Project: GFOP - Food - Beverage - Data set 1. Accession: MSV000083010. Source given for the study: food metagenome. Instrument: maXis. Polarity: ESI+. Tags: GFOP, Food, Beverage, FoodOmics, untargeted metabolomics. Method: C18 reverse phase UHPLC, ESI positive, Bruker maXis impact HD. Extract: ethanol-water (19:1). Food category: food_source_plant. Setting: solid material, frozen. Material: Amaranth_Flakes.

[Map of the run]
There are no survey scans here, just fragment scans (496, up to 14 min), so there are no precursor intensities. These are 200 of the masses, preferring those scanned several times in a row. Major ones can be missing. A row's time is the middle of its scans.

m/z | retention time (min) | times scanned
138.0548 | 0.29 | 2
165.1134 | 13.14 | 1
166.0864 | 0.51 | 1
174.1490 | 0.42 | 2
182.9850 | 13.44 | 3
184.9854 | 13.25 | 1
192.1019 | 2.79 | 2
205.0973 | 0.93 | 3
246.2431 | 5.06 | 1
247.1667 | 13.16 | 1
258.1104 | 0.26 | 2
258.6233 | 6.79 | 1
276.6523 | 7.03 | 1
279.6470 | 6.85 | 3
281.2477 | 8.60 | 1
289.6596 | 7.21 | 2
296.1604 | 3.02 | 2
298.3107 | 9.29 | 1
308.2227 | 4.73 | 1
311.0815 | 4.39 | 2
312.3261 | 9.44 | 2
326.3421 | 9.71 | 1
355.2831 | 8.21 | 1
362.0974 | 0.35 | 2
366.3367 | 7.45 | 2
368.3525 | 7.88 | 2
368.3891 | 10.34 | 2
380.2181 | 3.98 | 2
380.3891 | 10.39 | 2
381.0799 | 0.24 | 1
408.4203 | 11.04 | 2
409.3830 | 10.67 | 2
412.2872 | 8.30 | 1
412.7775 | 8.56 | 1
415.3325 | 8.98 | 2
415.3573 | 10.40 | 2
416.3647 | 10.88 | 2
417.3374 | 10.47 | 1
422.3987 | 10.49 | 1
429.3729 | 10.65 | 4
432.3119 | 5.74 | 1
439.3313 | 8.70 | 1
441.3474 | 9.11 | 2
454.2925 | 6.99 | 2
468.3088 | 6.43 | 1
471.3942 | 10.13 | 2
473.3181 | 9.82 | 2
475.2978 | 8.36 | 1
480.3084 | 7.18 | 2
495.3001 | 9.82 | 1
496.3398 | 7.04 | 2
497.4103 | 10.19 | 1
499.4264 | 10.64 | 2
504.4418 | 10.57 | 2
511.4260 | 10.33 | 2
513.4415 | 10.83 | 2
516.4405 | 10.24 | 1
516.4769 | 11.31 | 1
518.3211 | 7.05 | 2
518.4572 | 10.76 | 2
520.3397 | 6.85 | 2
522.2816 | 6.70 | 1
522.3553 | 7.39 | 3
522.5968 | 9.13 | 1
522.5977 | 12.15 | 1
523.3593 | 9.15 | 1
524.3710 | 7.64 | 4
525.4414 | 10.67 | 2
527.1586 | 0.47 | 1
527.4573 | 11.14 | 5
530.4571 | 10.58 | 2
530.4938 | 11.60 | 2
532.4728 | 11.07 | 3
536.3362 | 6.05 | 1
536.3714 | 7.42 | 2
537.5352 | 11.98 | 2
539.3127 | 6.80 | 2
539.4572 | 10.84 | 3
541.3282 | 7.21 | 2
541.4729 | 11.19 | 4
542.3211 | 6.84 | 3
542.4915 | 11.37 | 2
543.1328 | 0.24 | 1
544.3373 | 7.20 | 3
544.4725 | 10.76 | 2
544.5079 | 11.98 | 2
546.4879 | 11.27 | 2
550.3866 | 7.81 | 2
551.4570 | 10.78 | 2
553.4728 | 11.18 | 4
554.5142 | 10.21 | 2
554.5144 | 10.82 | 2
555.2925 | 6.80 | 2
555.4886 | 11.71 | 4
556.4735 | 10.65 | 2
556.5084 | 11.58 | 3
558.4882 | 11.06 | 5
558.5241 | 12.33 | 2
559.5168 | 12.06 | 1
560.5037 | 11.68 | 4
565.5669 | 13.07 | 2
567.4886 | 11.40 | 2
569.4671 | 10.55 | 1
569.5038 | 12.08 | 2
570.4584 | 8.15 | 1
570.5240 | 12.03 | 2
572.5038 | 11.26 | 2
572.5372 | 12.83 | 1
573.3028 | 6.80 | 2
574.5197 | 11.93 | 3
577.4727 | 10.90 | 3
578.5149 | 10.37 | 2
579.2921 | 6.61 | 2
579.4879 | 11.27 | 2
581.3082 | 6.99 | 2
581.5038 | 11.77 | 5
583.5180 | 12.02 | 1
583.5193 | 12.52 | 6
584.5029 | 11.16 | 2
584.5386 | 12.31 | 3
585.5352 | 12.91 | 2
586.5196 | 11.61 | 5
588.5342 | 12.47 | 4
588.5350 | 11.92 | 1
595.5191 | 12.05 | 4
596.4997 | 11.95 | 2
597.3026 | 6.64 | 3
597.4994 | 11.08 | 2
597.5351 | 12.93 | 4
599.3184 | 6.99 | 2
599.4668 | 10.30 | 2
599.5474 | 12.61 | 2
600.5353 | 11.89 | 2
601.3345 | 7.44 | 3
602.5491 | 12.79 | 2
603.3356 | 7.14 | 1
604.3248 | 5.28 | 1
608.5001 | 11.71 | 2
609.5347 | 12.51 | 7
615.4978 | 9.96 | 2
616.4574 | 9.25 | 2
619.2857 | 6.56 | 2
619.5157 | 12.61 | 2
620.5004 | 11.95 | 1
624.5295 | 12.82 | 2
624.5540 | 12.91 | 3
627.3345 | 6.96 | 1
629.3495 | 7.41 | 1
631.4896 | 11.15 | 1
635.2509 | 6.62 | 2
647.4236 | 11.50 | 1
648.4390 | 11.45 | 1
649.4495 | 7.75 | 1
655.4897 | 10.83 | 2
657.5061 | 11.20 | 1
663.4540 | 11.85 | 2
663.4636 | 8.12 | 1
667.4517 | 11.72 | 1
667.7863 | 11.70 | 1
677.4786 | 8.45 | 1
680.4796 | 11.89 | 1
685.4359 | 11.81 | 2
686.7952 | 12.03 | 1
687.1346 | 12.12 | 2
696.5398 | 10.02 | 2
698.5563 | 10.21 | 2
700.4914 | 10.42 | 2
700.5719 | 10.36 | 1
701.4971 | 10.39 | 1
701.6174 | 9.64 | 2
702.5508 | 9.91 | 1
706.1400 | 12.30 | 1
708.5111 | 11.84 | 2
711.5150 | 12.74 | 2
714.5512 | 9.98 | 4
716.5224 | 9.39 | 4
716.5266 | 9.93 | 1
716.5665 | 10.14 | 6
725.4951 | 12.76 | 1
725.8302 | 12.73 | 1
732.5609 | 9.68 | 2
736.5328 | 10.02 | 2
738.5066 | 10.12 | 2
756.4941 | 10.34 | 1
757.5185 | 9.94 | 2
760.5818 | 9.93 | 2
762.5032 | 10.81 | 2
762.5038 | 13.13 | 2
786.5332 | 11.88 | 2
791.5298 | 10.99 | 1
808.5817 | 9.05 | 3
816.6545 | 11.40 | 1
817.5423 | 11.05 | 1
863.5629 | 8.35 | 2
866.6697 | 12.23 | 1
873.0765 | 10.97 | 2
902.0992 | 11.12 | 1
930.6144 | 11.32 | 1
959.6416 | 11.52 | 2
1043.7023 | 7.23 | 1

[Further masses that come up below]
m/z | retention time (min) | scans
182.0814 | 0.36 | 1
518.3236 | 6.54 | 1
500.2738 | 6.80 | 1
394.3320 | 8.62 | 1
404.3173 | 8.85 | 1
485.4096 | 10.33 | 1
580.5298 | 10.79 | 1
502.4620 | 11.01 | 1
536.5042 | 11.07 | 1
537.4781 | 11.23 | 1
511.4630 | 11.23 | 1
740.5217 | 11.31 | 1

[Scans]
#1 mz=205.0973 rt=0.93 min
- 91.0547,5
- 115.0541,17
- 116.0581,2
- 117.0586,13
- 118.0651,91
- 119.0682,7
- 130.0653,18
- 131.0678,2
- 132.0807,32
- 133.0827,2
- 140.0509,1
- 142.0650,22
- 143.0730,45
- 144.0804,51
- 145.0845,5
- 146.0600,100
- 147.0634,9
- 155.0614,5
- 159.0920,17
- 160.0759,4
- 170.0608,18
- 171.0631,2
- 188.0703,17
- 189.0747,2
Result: [M+H]+ of Tryptophan (C11H12N2O2); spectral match. NC(Cc1c[nH]c2ccccc12)C(=O)O Stereochemistry is not determined. (Organoheterocyclic compounds / Indoles and derivatives).
Peak formulas, by exact mass: 188.0703 C11H10NO2+ (NH3 lost) | 170.0608 C11H8NO+ (H2O + NH3 lost) | 159.0920 C10H11N2+ tryptophan immonium | 146.0600 C9H8NO+ (C2H5NO lost) | 144.0804 C10H10N+ (CH3NO2 lost) | 143.0730 C10H9N+• | 142.0650 C10H8N+ (CH5NO2 lost) | 132.0807 C9H10N+ from *Cc1c[nH]c2ccccc12 | 130.0653 C9H8N+ indolylmethyl (quinolinium) | 118.0651 C8H8N+ from *c1c[nH]c2ccccc12 | 115.0541 C9H7+ (C2H6N2O2 lost) | 91.0547 C7H7+ (C4H6N2O2 lost)

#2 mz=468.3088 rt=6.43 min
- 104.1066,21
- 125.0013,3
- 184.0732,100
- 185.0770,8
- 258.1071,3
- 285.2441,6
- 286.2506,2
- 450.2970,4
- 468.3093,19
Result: lysophosphatidylcholine; LPC 14:0; C22H46NO7P; [M+H]+. The spectrum gives chain length, not branching or attachment site.
Peak formulas, by exact mass: 468.3093 C22H47NO7P+ (precursor) | 184.0732 C5H15NO4P+ | 104.1066 C5H14NO+

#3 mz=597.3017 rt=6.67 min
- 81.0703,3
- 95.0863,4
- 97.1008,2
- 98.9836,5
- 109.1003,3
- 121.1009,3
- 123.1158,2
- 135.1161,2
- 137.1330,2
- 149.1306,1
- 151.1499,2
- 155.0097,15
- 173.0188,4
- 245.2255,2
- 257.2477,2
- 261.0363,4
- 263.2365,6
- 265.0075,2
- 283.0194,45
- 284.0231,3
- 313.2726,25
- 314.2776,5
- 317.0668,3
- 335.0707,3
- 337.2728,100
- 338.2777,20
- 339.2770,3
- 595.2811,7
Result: A weak lead: LPI 18:2, C27H49O12P, [M+H]+.
Peak formulas, by exact mass: 337.2728 C21H37O3+ | 313.2726 C19H37O3+ | 263.2365 C18H31O+ | 261.0363 C6H14O9P+ | 155.0097 C3H8O5P+ | 98.9836 H4O4P+

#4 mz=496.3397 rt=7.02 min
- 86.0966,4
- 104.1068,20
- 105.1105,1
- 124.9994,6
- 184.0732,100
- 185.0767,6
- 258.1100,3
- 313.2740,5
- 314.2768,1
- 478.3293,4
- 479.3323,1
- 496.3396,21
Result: Lipid: LPC 16:0 (C24H50NO7P, [M+H]+).
Peak formulas, by exact mass: 496.3396 C24H51NO7P+ (precursor) | 478.3293 C24H49NO6P+ (H2O lost) | 313.2740 C19H37O3+ (C5H14NO4P lost) | 184.0732 C5H15NO4P+ | 124.9994 C2H6O4P+ | 104.1068 C5H14NO+

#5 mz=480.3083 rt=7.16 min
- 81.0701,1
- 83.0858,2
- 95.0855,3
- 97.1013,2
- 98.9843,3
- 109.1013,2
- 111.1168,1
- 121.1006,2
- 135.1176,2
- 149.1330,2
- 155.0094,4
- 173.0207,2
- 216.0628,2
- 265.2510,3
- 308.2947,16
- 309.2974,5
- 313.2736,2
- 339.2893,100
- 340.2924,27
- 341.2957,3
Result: Level 3: LPE 18:1 | C23H46NO7P | [M+H]+. Double-bond position and branching are not determined.
Peak formulas, by exact mass: 339.2893 C21H39O3+ (C2H8NO4P lost) | 308.2947 C20H38NO+ (C3H9O6P lost)

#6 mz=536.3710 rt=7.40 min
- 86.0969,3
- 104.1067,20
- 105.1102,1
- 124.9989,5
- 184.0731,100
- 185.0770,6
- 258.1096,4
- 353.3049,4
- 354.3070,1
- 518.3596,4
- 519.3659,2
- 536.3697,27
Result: [M+H]+ of LPC 19:1, C27H54NO7P (rule-based lipid annotation).
Peak formulas, by exact mass: 536.3697 C27H55NO7P+ (precursor) | 518.3596 C27H53NO6P+ (H2O lost) | 184.0731 C5H15NO4P+ | 124.9989 C2H6O4P+ | 104.1067 C5H14NO+

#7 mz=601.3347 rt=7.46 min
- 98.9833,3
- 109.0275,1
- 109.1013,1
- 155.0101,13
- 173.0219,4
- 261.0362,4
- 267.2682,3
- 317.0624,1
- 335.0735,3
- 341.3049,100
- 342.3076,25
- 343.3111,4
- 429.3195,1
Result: Probably LPI 18:0, C27H53O12P, as [M+H]+.
Peak formulas, by exact mass: 341.3049 C21H41O3+ | 155.0101 C3H8O5P+

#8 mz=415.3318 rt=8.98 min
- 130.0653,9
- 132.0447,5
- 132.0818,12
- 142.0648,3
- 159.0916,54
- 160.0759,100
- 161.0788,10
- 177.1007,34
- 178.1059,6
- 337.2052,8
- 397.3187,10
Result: [M+H]+ of C26H42N2O2; a weak lead is C16 0 N-Acyl Serotonin, CCCCCCCCCCCCCCCC(=O)NCCc1c[nH]c2ccc(O)cc12 or something close to it. Likely class: Indoles and derivatives.
Peak formulas, by exact mass: 160.0759 C10H10NO+ | 159.0916 C10H11N2+ | 132.0447 C8H6NO+ | 130.0653 C9H8N+

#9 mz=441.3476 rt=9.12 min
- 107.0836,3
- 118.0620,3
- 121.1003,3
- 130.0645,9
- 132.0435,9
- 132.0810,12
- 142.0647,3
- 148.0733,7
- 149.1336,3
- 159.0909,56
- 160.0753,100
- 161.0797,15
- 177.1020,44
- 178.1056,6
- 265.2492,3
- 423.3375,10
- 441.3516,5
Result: C28H44N2O2, [M+H]+: FA 18:1 amide of serotonin or an isomer (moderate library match). (N-acyl amide).
Peak formulas, by exact mass: 441.3516 C28H45N2O2+ (precursor) | 423.3375 C28H43N2O+ (H2O lost) | 177.1020 C10H13N2O+ | 160.0753 C10H10NO+ | 159.0909 C10H11N2+ | 142.0647 C10H8N+ | 132.0810 C9H10N+ | 132.0435 C8H6NO+ | 130.0645 C9H8N+ | 121.1003 C9H13+

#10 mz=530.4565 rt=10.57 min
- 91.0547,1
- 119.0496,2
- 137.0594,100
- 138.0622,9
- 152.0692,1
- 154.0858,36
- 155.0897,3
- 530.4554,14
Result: FA 26:1 amide of dopamine, C34H59NO3, [M+H]+ (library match). Class: N-acyl amide.
Peak formulas, by exact mass: 530.4554 C34H60NO3+ (precursor) | 154.0858 C8H12NO2+ | 137.0594 C8H9O2+ | 119.0496 C8H7O+ | 91.0547 C7H7+

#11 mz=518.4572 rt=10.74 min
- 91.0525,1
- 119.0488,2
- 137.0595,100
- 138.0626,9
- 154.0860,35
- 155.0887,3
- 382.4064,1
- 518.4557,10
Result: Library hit: CCCCCCCCCCCCCCCCCCCCCCCCC(=O)NCCc1ccc(O)c(O)c1; C33H59NO3; [M+H]+. Chain isomers are possible.
Peak formulas, by exact mass: 518.4557 C33H60NO3+ (precursor) | 154.0860 C8H12NO2+ | 137.0595 C8H9O2+ | 119.0488 C8H7O+

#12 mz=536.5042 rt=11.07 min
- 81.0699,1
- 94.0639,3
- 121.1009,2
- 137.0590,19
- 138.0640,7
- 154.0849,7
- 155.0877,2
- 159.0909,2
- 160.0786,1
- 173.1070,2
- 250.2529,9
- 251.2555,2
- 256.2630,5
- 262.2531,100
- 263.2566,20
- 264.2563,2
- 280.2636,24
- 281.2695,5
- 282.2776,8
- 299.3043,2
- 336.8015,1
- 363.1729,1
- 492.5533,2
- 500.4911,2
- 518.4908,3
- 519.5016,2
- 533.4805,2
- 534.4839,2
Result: A weak lead: Cer 34:2;O2, C34H65NO3, [M+H]+.
Peak formulas, by exact mass: 282.2776 C18H36NO+ | 280.2636 C18H34NO+ | 262.2531 C18H32N+ | 256.2630 C16H34NO+ | 250.2529 C17H32N+ | 137.0590 C8H9O2+

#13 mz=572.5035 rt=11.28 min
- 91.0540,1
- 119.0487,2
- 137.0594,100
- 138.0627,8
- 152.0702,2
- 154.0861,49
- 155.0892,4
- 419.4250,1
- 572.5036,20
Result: [M+H]+ of FA 29:1 amide of dopamine, C37H65NO3; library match, given at the level the spectrum supports. (N-acyl amide).
Peak formulas, by exact mass: 572.5036 C37H66NO3+ (precursor) | 419.4250 C29H55O+ (C8H11NO2 lost) | 154.0861 C8H12NO2+ | 152.0702 C8H10NO2+ | 137.0594 C8H9O2+ | 119.0487 C8H7O+ | 91.0540 C7H7+

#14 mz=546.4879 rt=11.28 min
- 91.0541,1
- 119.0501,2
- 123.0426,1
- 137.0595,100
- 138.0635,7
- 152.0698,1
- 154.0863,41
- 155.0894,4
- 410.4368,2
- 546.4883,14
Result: Level 2: C35H63NO3 | [M+H]+ | C(Cc1ccc(O)c(O)c1)NC(=O)CCCCCCCCCCCCCCCCCCCCCCCCCC Chain, branch and double-bond positions are not determined.
Peak formulas, by exact mass: 546.4883 C35H64NO3+ (precursor) | 410.4368 C27H56NO+ (C8H8O2 lost) | 154.0863 C8H12NO2+ | 152.0698 C8H10NO2+ | 137.0595 C8H9O2+ | 91.0541 C7H7+

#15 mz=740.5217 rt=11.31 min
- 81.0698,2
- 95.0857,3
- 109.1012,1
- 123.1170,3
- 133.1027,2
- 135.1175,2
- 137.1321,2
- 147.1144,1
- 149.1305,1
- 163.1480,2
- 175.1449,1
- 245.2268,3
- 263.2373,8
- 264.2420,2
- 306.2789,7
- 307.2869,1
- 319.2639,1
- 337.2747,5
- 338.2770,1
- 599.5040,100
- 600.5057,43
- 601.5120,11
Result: PE 36:4, C41H74NO8P, [M+H]+; phosphatidylethanolamine by its class-specific fragments. Sum composition; the individual chains are not resolved.
Peak formulas, by exact mass: 599.5040 C39H67O4+ (C2H8NO4P lost) | 337.2747 C21H37O3+ | 306.2789 C20H36NO+ | 263.2373 C18H31O+

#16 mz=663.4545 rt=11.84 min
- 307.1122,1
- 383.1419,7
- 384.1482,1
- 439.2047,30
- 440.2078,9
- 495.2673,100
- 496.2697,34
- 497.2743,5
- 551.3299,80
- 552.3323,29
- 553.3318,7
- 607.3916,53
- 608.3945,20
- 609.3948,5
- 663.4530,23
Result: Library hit: Tris(2,4-di-tert-butylphenyl)phosphate; C42H63O4P; [M+H]+; CC(C)(C)c1ccc(OP(=O)(Oc2ccc(C(C)(C)C)cc2C(C)(C)C)Oc2ccc(C(C)(C)C)cc2C(C)(C)C)c(C(C)(C)C)c1. No standard was run, so an isomer is possible. Compound class: Organic phosphoric acids and derivatives.
Peak formulas, by exact mass: 663.4530 C42H64O4P+ (precursor) | 607.3916 C38H56O4P+ (C4H8 lost) | 551.3299 C34H48O4P+ (C8H16 lost) | 495.2673 C30H40O4P+ (C12H24 lost) | 439.2047 C26H32O4P+ | 383.1419 C22H24O4P+

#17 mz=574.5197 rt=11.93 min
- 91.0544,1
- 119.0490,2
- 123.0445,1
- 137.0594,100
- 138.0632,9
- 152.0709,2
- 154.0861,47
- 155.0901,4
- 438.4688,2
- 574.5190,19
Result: [M+H]+ of C37H67NO3; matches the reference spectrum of CCCCCCCCCCCCCCCCCCCCCCCCCCCCC(=O)NCCc1ccc(O)c(O)c1. The spectrum does not place double bonds or branches.
Peak formulas, by exact mass: 574.5190 C37H68NO3+ (precursor) | 154.0861 C8H12NO2+ | 152.0709 C8H10NO2+ | 137.0594 C8H9O2+ | 119.0490 C8H7O+ | 91.0544 C7H7+

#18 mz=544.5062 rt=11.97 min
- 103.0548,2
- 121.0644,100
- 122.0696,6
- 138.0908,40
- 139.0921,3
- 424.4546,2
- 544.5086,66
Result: [M+H]+ of C36H65NO2; a weak lead is N-[2-(4-hydroxyphenyl)ethyl]octacosanamide, CCCCCCCCCCCCCCCCCCCCCCCCCCCC(=O)NCCc1ccc(O)cc1 or something close to it. Likely class: Phenols.
Peak formulas, by exact mass: 544.5086 C36H66NO2+ (precursor) | 138.0908 C8H12NO+ | 121.0644 C8H9O+

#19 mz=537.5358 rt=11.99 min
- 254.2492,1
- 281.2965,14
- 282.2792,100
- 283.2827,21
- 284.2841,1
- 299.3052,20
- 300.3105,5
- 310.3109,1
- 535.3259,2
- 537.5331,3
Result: [M+H]+ of C34H68N2O2; a weak lead is N-[2-(hexadecanoylamino)ethyl]hexadecanamide, CCCCCCCCCCCCCCCC(=O)NCCNC(=O)CCCCCCCCCCCCCCC or something close to it. Likely class: Fatty Acyls.
Peak formulas, by exact mass: 537.5331 C34H69N2O2+ (precursor) | 299.3052 C18H39N2O+ | 282.2792 C18H36NO+

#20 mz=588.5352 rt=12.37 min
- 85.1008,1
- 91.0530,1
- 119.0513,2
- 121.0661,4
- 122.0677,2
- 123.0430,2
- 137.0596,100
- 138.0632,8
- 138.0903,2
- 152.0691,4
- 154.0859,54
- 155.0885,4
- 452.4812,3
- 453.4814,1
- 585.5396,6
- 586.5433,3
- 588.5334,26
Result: C38H69NO3, [M+H]+, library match (level 2). SMILES CCCCCCCCCCCCCCCCCCCCCCCCCCCCCC(=O)NCCc1ccc(O)c(O)c1 Chain isomers are possible.
Peak formulas, by exact mass: 588.5334 C38H70NO3+ (precursor) | 452.4812 C30H62NO+ (C8H8O2 lost) | 154.0859 C8H12NO2+ | 137.0596 C8H9O2+

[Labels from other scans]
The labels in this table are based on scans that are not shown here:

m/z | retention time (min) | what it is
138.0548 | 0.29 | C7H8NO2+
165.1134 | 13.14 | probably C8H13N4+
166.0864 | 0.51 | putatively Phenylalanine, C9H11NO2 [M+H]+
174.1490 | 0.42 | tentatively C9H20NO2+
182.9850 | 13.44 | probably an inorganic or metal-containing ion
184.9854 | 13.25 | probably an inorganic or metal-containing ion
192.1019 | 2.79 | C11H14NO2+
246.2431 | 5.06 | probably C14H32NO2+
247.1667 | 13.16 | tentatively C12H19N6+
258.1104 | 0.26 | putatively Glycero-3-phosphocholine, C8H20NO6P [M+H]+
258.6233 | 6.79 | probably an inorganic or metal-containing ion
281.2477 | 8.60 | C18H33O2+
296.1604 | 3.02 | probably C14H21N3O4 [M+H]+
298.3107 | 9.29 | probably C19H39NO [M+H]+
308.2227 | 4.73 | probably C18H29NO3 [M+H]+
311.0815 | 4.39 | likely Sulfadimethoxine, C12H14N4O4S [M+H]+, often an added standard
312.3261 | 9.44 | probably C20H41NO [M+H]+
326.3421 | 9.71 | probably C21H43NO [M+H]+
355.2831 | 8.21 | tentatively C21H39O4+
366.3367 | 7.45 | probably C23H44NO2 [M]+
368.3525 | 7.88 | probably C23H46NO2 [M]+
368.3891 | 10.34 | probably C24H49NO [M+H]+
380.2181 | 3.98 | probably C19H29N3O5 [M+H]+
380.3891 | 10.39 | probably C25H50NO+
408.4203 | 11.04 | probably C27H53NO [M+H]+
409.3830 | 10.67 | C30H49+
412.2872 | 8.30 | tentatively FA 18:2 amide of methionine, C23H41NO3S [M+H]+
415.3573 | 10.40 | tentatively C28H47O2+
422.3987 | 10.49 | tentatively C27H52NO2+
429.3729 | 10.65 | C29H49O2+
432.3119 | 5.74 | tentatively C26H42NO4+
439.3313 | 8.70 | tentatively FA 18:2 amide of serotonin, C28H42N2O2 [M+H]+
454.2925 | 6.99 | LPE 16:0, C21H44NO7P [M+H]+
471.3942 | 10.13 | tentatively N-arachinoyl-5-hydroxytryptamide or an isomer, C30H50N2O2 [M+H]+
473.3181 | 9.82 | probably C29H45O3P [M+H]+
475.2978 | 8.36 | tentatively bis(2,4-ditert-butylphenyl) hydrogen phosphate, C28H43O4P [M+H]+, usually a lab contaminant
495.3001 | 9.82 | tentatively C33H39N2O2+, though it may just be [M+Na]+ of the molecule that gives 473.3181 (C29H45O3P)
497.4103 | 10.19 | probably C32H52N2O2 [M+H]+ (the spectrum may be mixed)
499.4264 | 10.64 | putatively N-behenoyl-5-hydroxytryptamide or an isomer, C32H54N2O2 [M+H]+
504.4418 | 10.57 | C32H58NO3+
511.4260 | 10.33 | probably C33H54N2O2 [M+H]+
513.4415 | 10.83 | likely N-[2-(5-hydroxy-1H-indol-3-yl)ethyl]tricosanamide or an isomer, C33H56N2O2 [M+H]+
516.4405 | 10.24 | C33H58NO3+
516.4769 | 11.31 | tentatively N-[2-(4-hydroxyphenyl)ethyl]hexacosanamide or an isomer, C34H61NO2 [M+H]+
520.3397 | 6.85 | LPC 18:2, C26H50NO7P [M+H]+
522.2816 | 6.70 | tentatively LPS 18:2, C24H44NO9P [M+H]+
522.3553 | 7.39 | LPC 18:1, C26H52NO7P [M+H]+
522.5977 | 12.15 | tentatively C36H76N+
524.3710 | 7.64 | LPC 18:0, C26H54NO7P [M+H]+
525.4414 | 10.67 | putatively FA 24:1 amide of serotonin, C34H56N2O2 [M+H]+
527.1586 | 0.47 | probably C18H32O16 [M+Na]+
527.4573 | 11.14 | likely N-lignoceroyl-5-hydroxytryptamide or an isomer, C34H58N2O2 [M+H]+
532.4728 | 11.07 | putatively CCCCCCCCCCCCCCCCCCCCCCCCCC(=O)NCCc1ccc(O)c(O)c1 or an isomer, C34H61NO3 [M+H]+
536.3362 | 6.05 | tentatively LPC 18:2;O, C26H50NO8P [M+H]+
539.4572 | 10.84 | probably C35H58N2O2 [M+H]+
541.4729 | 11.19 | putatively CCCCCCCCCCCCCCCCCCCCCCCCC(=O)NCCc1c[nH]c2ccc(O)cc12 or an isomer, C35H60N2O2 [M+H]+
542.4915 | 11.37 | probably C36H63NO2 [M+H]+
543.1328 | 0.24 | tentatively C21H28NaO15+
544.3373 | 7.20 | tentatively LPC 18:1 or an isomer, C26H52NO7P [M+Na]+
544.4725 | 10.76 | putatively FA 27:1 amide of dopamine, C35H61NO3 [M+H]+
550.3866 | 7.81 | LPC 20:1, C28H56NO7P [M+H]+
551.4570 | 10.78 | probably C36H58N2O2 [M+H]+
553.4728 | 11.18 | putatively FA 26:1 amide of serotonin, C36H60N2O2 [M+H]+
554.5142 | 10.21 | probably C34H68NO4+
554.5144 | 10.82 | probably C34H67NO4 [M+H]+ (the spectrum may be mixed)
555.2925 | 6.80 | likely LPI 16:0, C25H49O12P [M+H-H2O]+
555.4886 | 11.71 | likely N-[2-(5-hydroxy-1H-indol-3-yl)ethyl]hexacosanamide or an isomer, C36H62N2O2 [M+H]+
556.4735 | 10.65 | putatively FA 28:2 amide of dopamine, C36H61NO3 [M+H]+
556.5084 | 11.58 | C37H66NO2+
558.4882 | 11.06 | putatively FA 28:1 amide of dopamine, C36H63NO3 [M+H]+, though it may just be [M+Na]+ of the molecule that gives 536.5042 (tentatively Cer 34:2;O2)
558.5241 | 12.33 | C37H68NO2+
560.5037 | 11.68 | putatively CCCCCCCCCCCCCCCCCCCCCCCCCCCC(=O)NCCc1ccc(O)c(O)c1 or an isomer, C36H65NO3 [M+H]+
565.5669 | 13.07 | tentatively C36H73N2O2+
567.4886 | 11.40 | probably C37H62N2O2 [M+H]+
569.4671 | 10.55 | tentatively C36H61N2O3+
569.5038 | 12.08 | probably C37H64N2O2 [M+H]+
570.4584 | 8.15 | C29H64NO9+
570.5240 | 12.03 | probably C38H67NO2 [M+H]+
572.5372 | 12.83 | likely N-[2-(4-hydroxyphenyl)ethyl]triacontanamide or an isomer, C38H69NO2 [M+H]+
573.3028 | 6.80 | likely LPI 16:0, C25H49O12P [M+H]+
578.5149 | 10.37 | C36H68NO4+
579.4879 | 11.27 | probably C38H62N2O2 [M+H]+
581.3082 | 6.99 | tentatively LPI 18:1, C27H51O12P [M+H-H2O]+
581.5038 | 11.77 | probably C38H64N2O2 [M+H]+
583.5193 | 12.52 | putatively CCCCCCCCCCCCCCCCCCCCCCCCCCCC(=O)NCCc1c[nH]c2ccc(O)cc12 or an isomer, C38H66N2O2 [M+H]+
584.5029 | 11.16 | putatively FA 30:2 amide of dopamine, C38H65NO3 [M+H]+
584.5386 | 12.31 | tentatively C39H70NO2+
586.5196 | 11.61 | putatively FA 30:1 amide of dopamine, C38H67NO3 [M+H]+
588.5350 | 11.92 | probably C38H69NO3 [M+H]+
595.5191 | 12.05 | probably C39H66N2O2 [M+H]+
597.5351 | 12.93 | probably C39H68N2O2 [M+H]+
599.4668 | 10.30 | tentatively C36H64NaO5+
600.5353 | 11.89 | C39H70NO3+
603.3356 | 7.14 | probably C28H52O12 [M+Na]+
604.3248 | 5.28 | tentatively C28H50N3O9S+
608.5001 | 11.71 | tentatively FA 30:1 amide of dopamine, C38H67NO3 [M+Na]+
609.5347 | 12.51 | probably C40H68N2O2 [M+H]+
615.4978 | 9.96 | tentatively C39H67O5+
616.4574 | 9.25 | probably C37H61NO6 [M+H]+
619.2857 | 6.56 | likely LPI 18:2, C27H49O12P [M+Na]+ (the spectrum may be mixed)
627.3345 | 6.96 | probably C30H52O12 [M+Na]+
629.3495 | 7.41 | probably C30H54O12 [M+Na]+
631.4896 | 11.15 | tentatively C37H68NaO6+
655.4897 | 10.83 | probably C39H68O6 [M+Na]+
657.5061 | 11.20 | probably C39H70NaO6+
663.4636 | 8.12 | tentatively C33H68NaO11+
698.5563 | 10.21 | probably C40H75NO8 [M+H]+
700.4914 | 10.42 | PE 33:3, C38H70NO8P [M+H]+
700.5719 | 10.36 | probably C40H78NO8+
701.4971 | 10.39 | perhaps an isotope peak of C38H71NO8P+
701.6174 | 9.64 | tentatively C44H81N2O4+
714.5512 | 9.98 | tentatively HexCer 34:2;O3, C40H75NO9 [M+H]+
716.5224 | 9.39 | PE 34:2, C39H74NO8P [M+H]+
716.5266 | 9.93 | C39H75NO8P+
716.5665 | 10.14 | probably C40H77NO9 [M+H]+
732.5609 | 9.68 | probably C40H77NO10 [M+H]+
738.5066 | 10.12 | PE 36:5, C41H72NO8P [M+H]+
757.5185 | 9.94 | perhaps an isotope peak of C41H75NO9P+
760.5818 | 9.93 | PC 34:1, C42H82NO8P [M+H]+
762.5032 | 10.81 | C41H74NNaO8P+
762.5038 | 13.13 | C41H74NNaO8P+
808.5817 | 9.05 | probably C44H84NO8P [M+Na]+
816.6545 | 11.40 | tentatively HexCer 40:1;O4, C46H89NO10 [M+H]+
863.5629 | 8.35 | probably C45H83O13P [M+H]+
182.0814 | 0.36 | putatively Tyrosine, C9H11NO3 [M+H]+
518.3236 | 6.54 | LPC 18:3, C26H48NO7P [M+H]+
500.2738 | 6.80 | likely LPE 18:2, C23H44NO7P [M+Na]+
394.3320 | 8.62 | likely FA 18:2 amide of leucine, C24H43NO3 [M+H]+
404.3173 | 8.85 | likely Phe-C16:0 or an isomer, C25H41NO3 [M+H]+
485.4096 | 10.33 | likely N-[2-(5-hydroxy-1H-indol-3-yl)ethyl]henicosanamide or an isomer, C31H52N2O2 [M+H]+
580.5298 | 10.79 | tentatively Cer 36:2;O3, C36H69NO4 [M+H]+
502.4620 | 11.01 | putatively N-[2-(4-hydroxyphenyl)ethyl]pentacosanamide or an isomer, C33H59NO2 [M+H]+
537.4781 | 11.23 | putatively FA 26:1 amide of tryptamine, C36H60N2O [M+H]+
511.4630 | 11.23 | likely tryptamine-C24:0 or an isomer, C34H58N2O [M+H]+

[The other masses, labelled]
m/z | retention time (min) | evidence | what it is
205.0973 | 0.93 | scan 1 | putatively Tryptophan, C11H12N2O2 [M+H]+
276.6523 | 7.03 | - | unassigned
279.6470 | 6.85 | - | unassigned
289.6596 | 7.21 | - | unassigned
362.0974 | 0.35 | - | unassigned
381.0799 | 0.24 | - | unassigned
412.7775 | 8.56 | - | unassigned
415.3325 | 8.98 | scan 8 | tentatively C16 0 N-Acyl Serotonin or an isomer, C26H42N2O2 [M+H]+
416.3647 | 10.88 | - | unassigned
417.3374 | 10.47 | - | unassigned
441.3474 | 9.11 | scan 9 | tentatively FA 18:1 amide of serotonin or an isomer, C28H44N2O2 [M+H]+
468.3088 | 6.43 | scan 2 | LPC 14:0, C22H46NO7P [M+H]+
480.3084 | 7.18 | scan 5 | LPE 18:1, C23H46NO7P [M+H]+
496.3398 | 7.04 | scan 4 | LPC 16:0, C24H50NO7P [M+H]+
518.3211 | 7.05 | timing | probably [M+Na]+ of the molecule that gives 496.3398 (LPC 16:0)
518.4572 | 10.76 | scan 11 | putatively CCCCCCCCCCCCCCCCCCCCCCCCC(=O)NCCc1ccc(O)c(O)c1 or an isomer, C33H59NO3 [M+H]+
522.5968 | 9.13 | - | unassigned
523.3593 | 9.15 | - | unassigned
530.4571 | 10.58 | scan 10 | putatively FA 26:1 amide of dopamine, C34H59NO3 [M+H]+
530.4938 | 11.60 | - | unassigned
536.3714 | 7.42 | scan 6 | LPC 19:1, C27H54NO7P [M+H]+
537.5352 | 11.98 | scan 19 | tentatively N-[2-(hexadecanoylamino)ethyl]hexadecanamide or an isomer, C34H68N2O2 [M+H]+, usually a lab contaminant
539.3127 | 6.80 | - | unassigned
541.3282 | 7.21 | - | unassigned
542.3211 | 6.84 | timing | probably [M+Na]+ of the molecule that gives 520.3397 (LPC 18:2)
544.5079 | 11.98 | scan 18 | tentatively N-[2-(4-hydroxyphenyl)ethyl]octacosanamide or an isomer, C36H65NO2 [M+H]+
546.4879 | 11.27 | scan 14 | putatively CCCCCCCCCCCCCCCCCCCCCCCCCCC(=O)NCCc1ccc(O)c(O)c1 or an isomer, C35H63NO3 [M+H]+
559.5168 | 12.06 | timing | probably [M+Na]+ of the molecule that gives 537.5352 (tentatively N-[2-(hexadecanoylamino)ethyl]hexadecanamide or an isomer), usually a lab contaminant
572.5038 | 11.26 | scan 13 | putatively FA 29:1 amide of dopamine, C37H65NO3 [M+H]+
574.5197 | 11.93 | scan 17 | putatively CCCCCCCCCCCCCCCCCCCCCCCCCCCCC(=O)NCCc1ccc(O)c(O)c1 or an isomer, C37H67NO3 [M+H]+
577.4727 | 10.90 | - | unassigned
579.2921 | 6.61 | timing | probably [M+H-H2O]+ of the molecule that gives 597.3026 (tentatively LPI 18:2)
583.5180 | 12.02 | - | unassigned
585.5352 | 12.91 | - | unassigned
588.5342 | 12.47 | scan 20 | putatively CCCCCCCCCCCCCCCCCCCCCCCCCCCCCC(=O)NCCc1ccc(O)c(O)c1 or an isomer, C38H69NO3 [M+H]+
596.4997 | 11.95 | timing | probably [M+Na]+ of the molecule that gives 574.5197 (C37H67NO3)
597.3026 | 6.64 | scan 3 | tentatively LPI 18:2, C27H49O12P [M+H]+
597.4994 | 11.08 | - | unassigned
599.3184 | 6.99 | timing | probably [M+H]+ of the molecule that gives 581.3082 (tentatively LPI 18:1)
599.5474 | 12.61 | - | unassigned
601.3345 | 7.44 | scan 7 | likely LPI 18:0, C27H53O12P [M+H]+
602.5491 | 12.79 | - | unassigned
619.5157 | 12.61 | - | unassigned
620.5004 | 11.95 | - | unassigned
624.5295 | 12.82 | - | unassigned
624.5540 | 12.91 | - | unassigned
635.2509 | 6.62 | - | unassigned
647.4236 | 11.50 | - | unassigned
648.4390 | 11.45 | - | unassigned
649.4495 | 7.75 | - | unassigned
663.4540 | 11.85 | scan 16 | putatively Tris(2,4-di-tert-butylphenyl)phosphate, C42H63O4P [M+H]+, usually a lab contaminant
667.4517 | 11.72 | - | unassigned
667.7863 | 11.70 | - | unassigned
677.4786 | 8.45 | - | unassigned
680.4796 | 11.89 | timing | probably [M+NH4]+ of the molecule that gives 663.4540 (putatively Tris(2,4-di-tert-butylphenyl)phosphate), usually a lab contaminant
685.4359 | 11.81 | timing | probably [M+Na]+ of the molecule that gives 663.4540 (putatively Tris(2,4-di-tert-butylphenyl)phosphate), usually a lab contaminant
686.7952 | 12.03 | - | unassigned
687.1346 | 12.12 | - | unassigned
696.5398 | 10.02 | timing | probably [M+H-H2O]+ of the molecule that gives 714.5512 (tentatively HexCer 34:2;O3)
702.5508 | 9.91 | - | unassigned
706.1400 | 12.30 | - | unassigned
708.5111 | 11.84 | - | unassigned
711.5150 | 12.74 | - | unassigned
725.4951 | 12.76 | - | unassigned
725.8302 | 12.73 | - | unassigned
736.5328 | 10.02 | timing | probably [M+Na]+ of the molecule that gives 714.5512 (tentatively HexCer 34:2;O3)
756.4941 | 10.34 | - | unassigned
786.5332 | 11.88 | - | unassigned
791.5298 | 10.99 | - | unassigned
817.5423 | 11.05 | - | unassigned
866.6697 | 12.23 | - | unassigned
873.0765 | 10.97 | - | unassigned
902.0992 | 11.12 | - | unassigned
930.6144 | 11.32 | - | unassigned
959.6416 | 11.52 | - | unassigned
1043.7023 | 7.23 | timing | probably [2M+H]+ of the molecule that gives 544.3373 (tentatively LPC 18:1 or an isomer)
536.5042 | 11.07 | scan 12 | tentatively Cer 34:2;O2, C34H65NO3 [M+H]+
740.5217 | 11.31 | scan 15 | PE 36:4, C41H74NO8P [M+H]+

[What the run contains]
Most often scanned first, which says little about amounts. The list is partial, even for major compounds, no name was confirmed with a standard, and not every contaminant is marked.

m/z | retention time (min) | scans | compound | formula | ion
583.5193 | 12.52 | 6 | putatively CCCCCCCCCCCCCCCCCCCCCCCCCCCC(=O)NCCc1c[nH]c2ccc(O)cc12 or an isomer | C38H66N2O2 | [M+H]+
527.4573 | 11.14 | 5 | likely N-lignoceroyl-5-hydroxytryptamide or an isomer | C34H58N2O2 | [M+H]+
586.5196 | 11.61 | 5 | putatively FA 30:1 amide of dopamine | C38H67NO3 | [M+H]+
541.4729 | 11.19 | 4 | putatively CCCCCCCCCCCCCCCCCCCCCCCCC(=O)NCCc1c[nH]c2ccc(O)cc12 or an isomer | C35H60N2O2 | [M+H]+
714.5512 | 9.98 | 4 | tentatively HexCer 34:2;O3 | C40H75NO9 | [M+H]+
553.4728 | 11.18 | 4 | putatively FA 26:1 amide of serotonin | C36H60N2O2 | [M+H]+
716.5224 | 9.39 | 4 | PE 34:2 | C39H74NO8P | [M+H]+
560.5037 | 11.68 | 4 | putatively CCCCCCCCCCCCCCCCCCCCCCCCCCCC(=O)NCCc1ccc(O)c(O)c1 or an isomer | C36H65NO3 | [M+H]+
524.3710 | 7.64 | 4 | LPC 18:0 | C26H54NO7P | [M+H]+
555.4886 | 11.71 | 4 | likely N-[2-(5-hydroxy-1H-indol-3-yl)ethyl]hexacosanamide or an isomer | C36H62N2O2 | [M+H]+
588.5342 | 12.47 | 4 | putatively CCCCCCCCCCCCCCCCCCCCCCCCCCCCCC(=O)NCCc1ccc(O)c(O)c1 or an isomer | C38H69NO3 | [M+H]+
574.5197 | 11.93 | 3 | putatively CCCCCCCCCCCCCCCCCCCCCCCCCCCCC(=O)NCCc1ccc(O)c(O)c1 or an isomer | C37H67NO3 | [M+H]+
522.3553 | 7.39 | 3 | LPC 18:1 | C26H52NO7P | [M+H]+
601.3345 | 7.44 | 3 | likely LPI 18:0 | C27H53O12P | [M+H]+
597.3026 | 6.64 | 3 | tentatively LPI 18:2 | C27H49O12P | [M+H]+
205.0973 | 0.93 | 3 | putatively Tryptophan | C11H12N2O2 | [M+H]+
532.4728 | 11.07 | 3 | putatively CCCCCCCCCCCCCCCCCCCCCCCCCC(=O)NCCc1ccc(O)c(O)c1 or an isomer | C34H61NO3 | [M+H]+
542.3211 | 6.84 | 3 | LPC 18:2 | C26H50NO7P | probably [M+Na]+
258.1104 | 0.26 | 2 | putatively Glycero-3-phosphocholine | C8H20NO6P | [M+H]+
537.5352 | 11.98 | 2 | tentatively N-[2-(hexadecanoylamino)ethyl]hexadecanamide or an isomer, usually a lab contaminant | C34H68N2O2 | [M+H]+
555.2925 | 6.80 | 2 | likely LPI 16:0 | C25H49O12P | [M+H-H2O]+
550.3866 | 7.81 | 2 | LPC 20:1 | C28H56NO7P | [M+H]+
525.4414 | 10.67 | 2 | putatively FA 24:1 amide of serotonin | C34H56N2O2 | [M+H]+
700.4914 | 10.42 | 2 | PE 33:3 | C38H70NO8P | [M+H]+
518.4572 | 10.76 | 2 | putatively CCCCCCCCCCCCCCCCCCCCCCCCC(=O)NCCc1ccc(O)c(O)c1 or an isomer | C33H59NO3 | [M+H]+
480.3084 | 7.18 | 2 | LPE 18:1 | C23H46NO7P | [M+H]+
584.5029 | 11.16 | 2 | putatively FA 30:2 amide of dopamine | C38H65NO3 | [M+H]+
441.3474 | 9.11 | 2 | tentatively FA 18:1 amide of serotonin or an isomer | C28H44N2O2 | [M+H]+
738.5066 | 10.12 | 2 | PE 36:5 | C41H72NO8P | [M+H]+
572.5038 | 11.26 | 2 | putatively FA 29:1 amide of dopamine | C37H65NO3 | [M+H]+
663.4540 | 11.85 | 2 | putatively Tris(2,4-di-tert-butylphenyl)phosphate, usually a lab contaminant | C42H63O4P | [M+H]+
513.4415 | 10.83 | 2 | likely N-[2-(5-hydroxy-1H-indol-3-yl)ethyl]tricosanamide or an isomer | C33H56N2O2 | [M+H]+
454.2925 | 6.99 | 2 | LPE 16:0 | C21H44NO7P | [M+H]+
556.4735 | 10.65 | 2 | putatively FA 28:2 amide of dopamine | C36H61NO3 | [M+H]+
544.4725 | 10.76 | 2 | putatively FA 27:1 amide of dopamine | C35H61NO3 | [M+H]+
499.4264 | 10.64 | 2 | putatively N-behenoyl-5-hydroxytryptamide or an isomer | C32H54N2O2 | [M+H]+
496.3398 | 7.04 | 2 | LPC 16:0 | C24H50NO7P | [M+H]+
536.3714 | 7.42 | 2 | LPC 19:1 | C27H54NO7P | [M+H]+
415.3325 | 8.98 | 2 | tentatively C16 0 N-Acyl Serotonin or an isomer | C26H42N2O2 | [M+H]+
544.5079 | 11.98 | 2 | tentatively N-[2-(4-hydroxyphenyl)ethyl]octacosanamide or an isomer | C36H65NO2 | [M+H]+
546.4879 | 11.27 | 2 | putatively CCCCCCCCCCCCCCCCCCCCCCCCCCC(=O)NCCc1ccc(O)c(O)c1 or an isomer | C35H63NO3 | [M+H]+
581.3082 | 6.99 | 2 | tentatively LPI 18:1 | C27H51O12P | [M+H-H2O]+
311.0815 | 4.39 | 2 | likely Sulfadimethoxine, often an added standard | C12H14N4O4S | [M+H]+
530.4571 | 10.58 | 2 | putatively FA 26:1 amide of dopamine | C34H59NO3 | [M+H]+
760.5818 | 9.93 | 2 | PC 34:1 | C42H82NO8P | [M+H]+
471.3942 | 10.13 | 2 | tentatively N-arachinoyl-5-hydroxytryptamide or an isomer | C30H50N2O2 | [M+H]+
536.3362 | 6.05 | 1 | tentatively LPC 18:2;O | C26H50NO8P | [M+H]+
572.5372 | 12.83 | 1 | likely N-[2-(4-hydroxyphenyl)ethyl]triacontanamide or an isomer | C38H69NO2 | [M+H]+
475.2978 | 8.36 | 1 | tentatively bis(2,4-ditert-butylphenyl) hydrogen phosphate, usually a lab contaminant | C28H43O4P | [M+H]+
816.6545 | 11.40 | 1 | tentatively HexCer 40:1;O4 | C46H89NO10 | [M+H]+
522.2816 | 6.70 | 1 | tentatively LPS 18:2 | C24H44NO9P | [M+H]+
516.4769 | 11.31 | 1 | tentatively N-[2-(4-hydroxyphenyl)ethyl]hexacosanamide or an isomer | C34H61NO2 | [M+H]+
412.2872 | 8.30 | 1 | tentatively FA 18:2 amide of methionine | C23H41NO3S | [M+H]+
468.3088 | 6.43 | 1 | LPC 14:0 | C22H46NO7P | [M+H]+
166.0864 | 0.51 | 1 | putatively Phenylalanine | C9H11NO2 | [M+H]+
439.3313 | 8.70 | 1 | tentatively FA 18:2 amide of serotonin | C28H42N2O2 | [M+H]+
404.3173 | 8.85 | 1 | likely Phe-C16:0 or an isomer | C25H41NO3 | [M+H]+
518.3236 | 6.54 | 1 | LPC 18:3 | C26H48NO7P | [M+H]+
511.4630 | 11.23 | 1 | likely tryptamine-C24:0 or an isomer | C34H58N2O | [M+H]+
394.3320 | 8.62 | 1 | likely FA 18:2 amide of leucine | C24H43NO3 | [M+H]+
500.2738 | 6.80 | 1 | likely LPE 18:2 | C23H44NO7P | [M+Na]+
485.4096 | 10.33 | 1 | likely N-[2-(5-hydroxy-1H-indol-3-yl)ethyl]henicosanamide or an isomer | C31H52N2O2 | [M+H]+
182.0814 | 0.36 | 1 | putatively Tyrosine | C9H11NO3 | [M+H]+
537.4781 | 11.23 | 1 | putatively FA 26:1 amide of tryptamine | C36H60N2O | [M+H]+
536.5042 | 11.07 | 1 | tentatively Cer 34:2;O2 | C34H65NO3 | [M+H]+
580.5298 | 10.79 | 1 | tentatively Cer 36:2;O3 | C36H69NO4 | [M+H]+
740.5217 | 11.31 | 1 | PE 36:4 | C41H74NO8P | [M+H]+
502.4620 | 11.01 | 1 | putatively N-[2-(4-hydroxyphenyl)ethyl]pentacosanamide or an isomer | C33H59NO2 | [M+H]+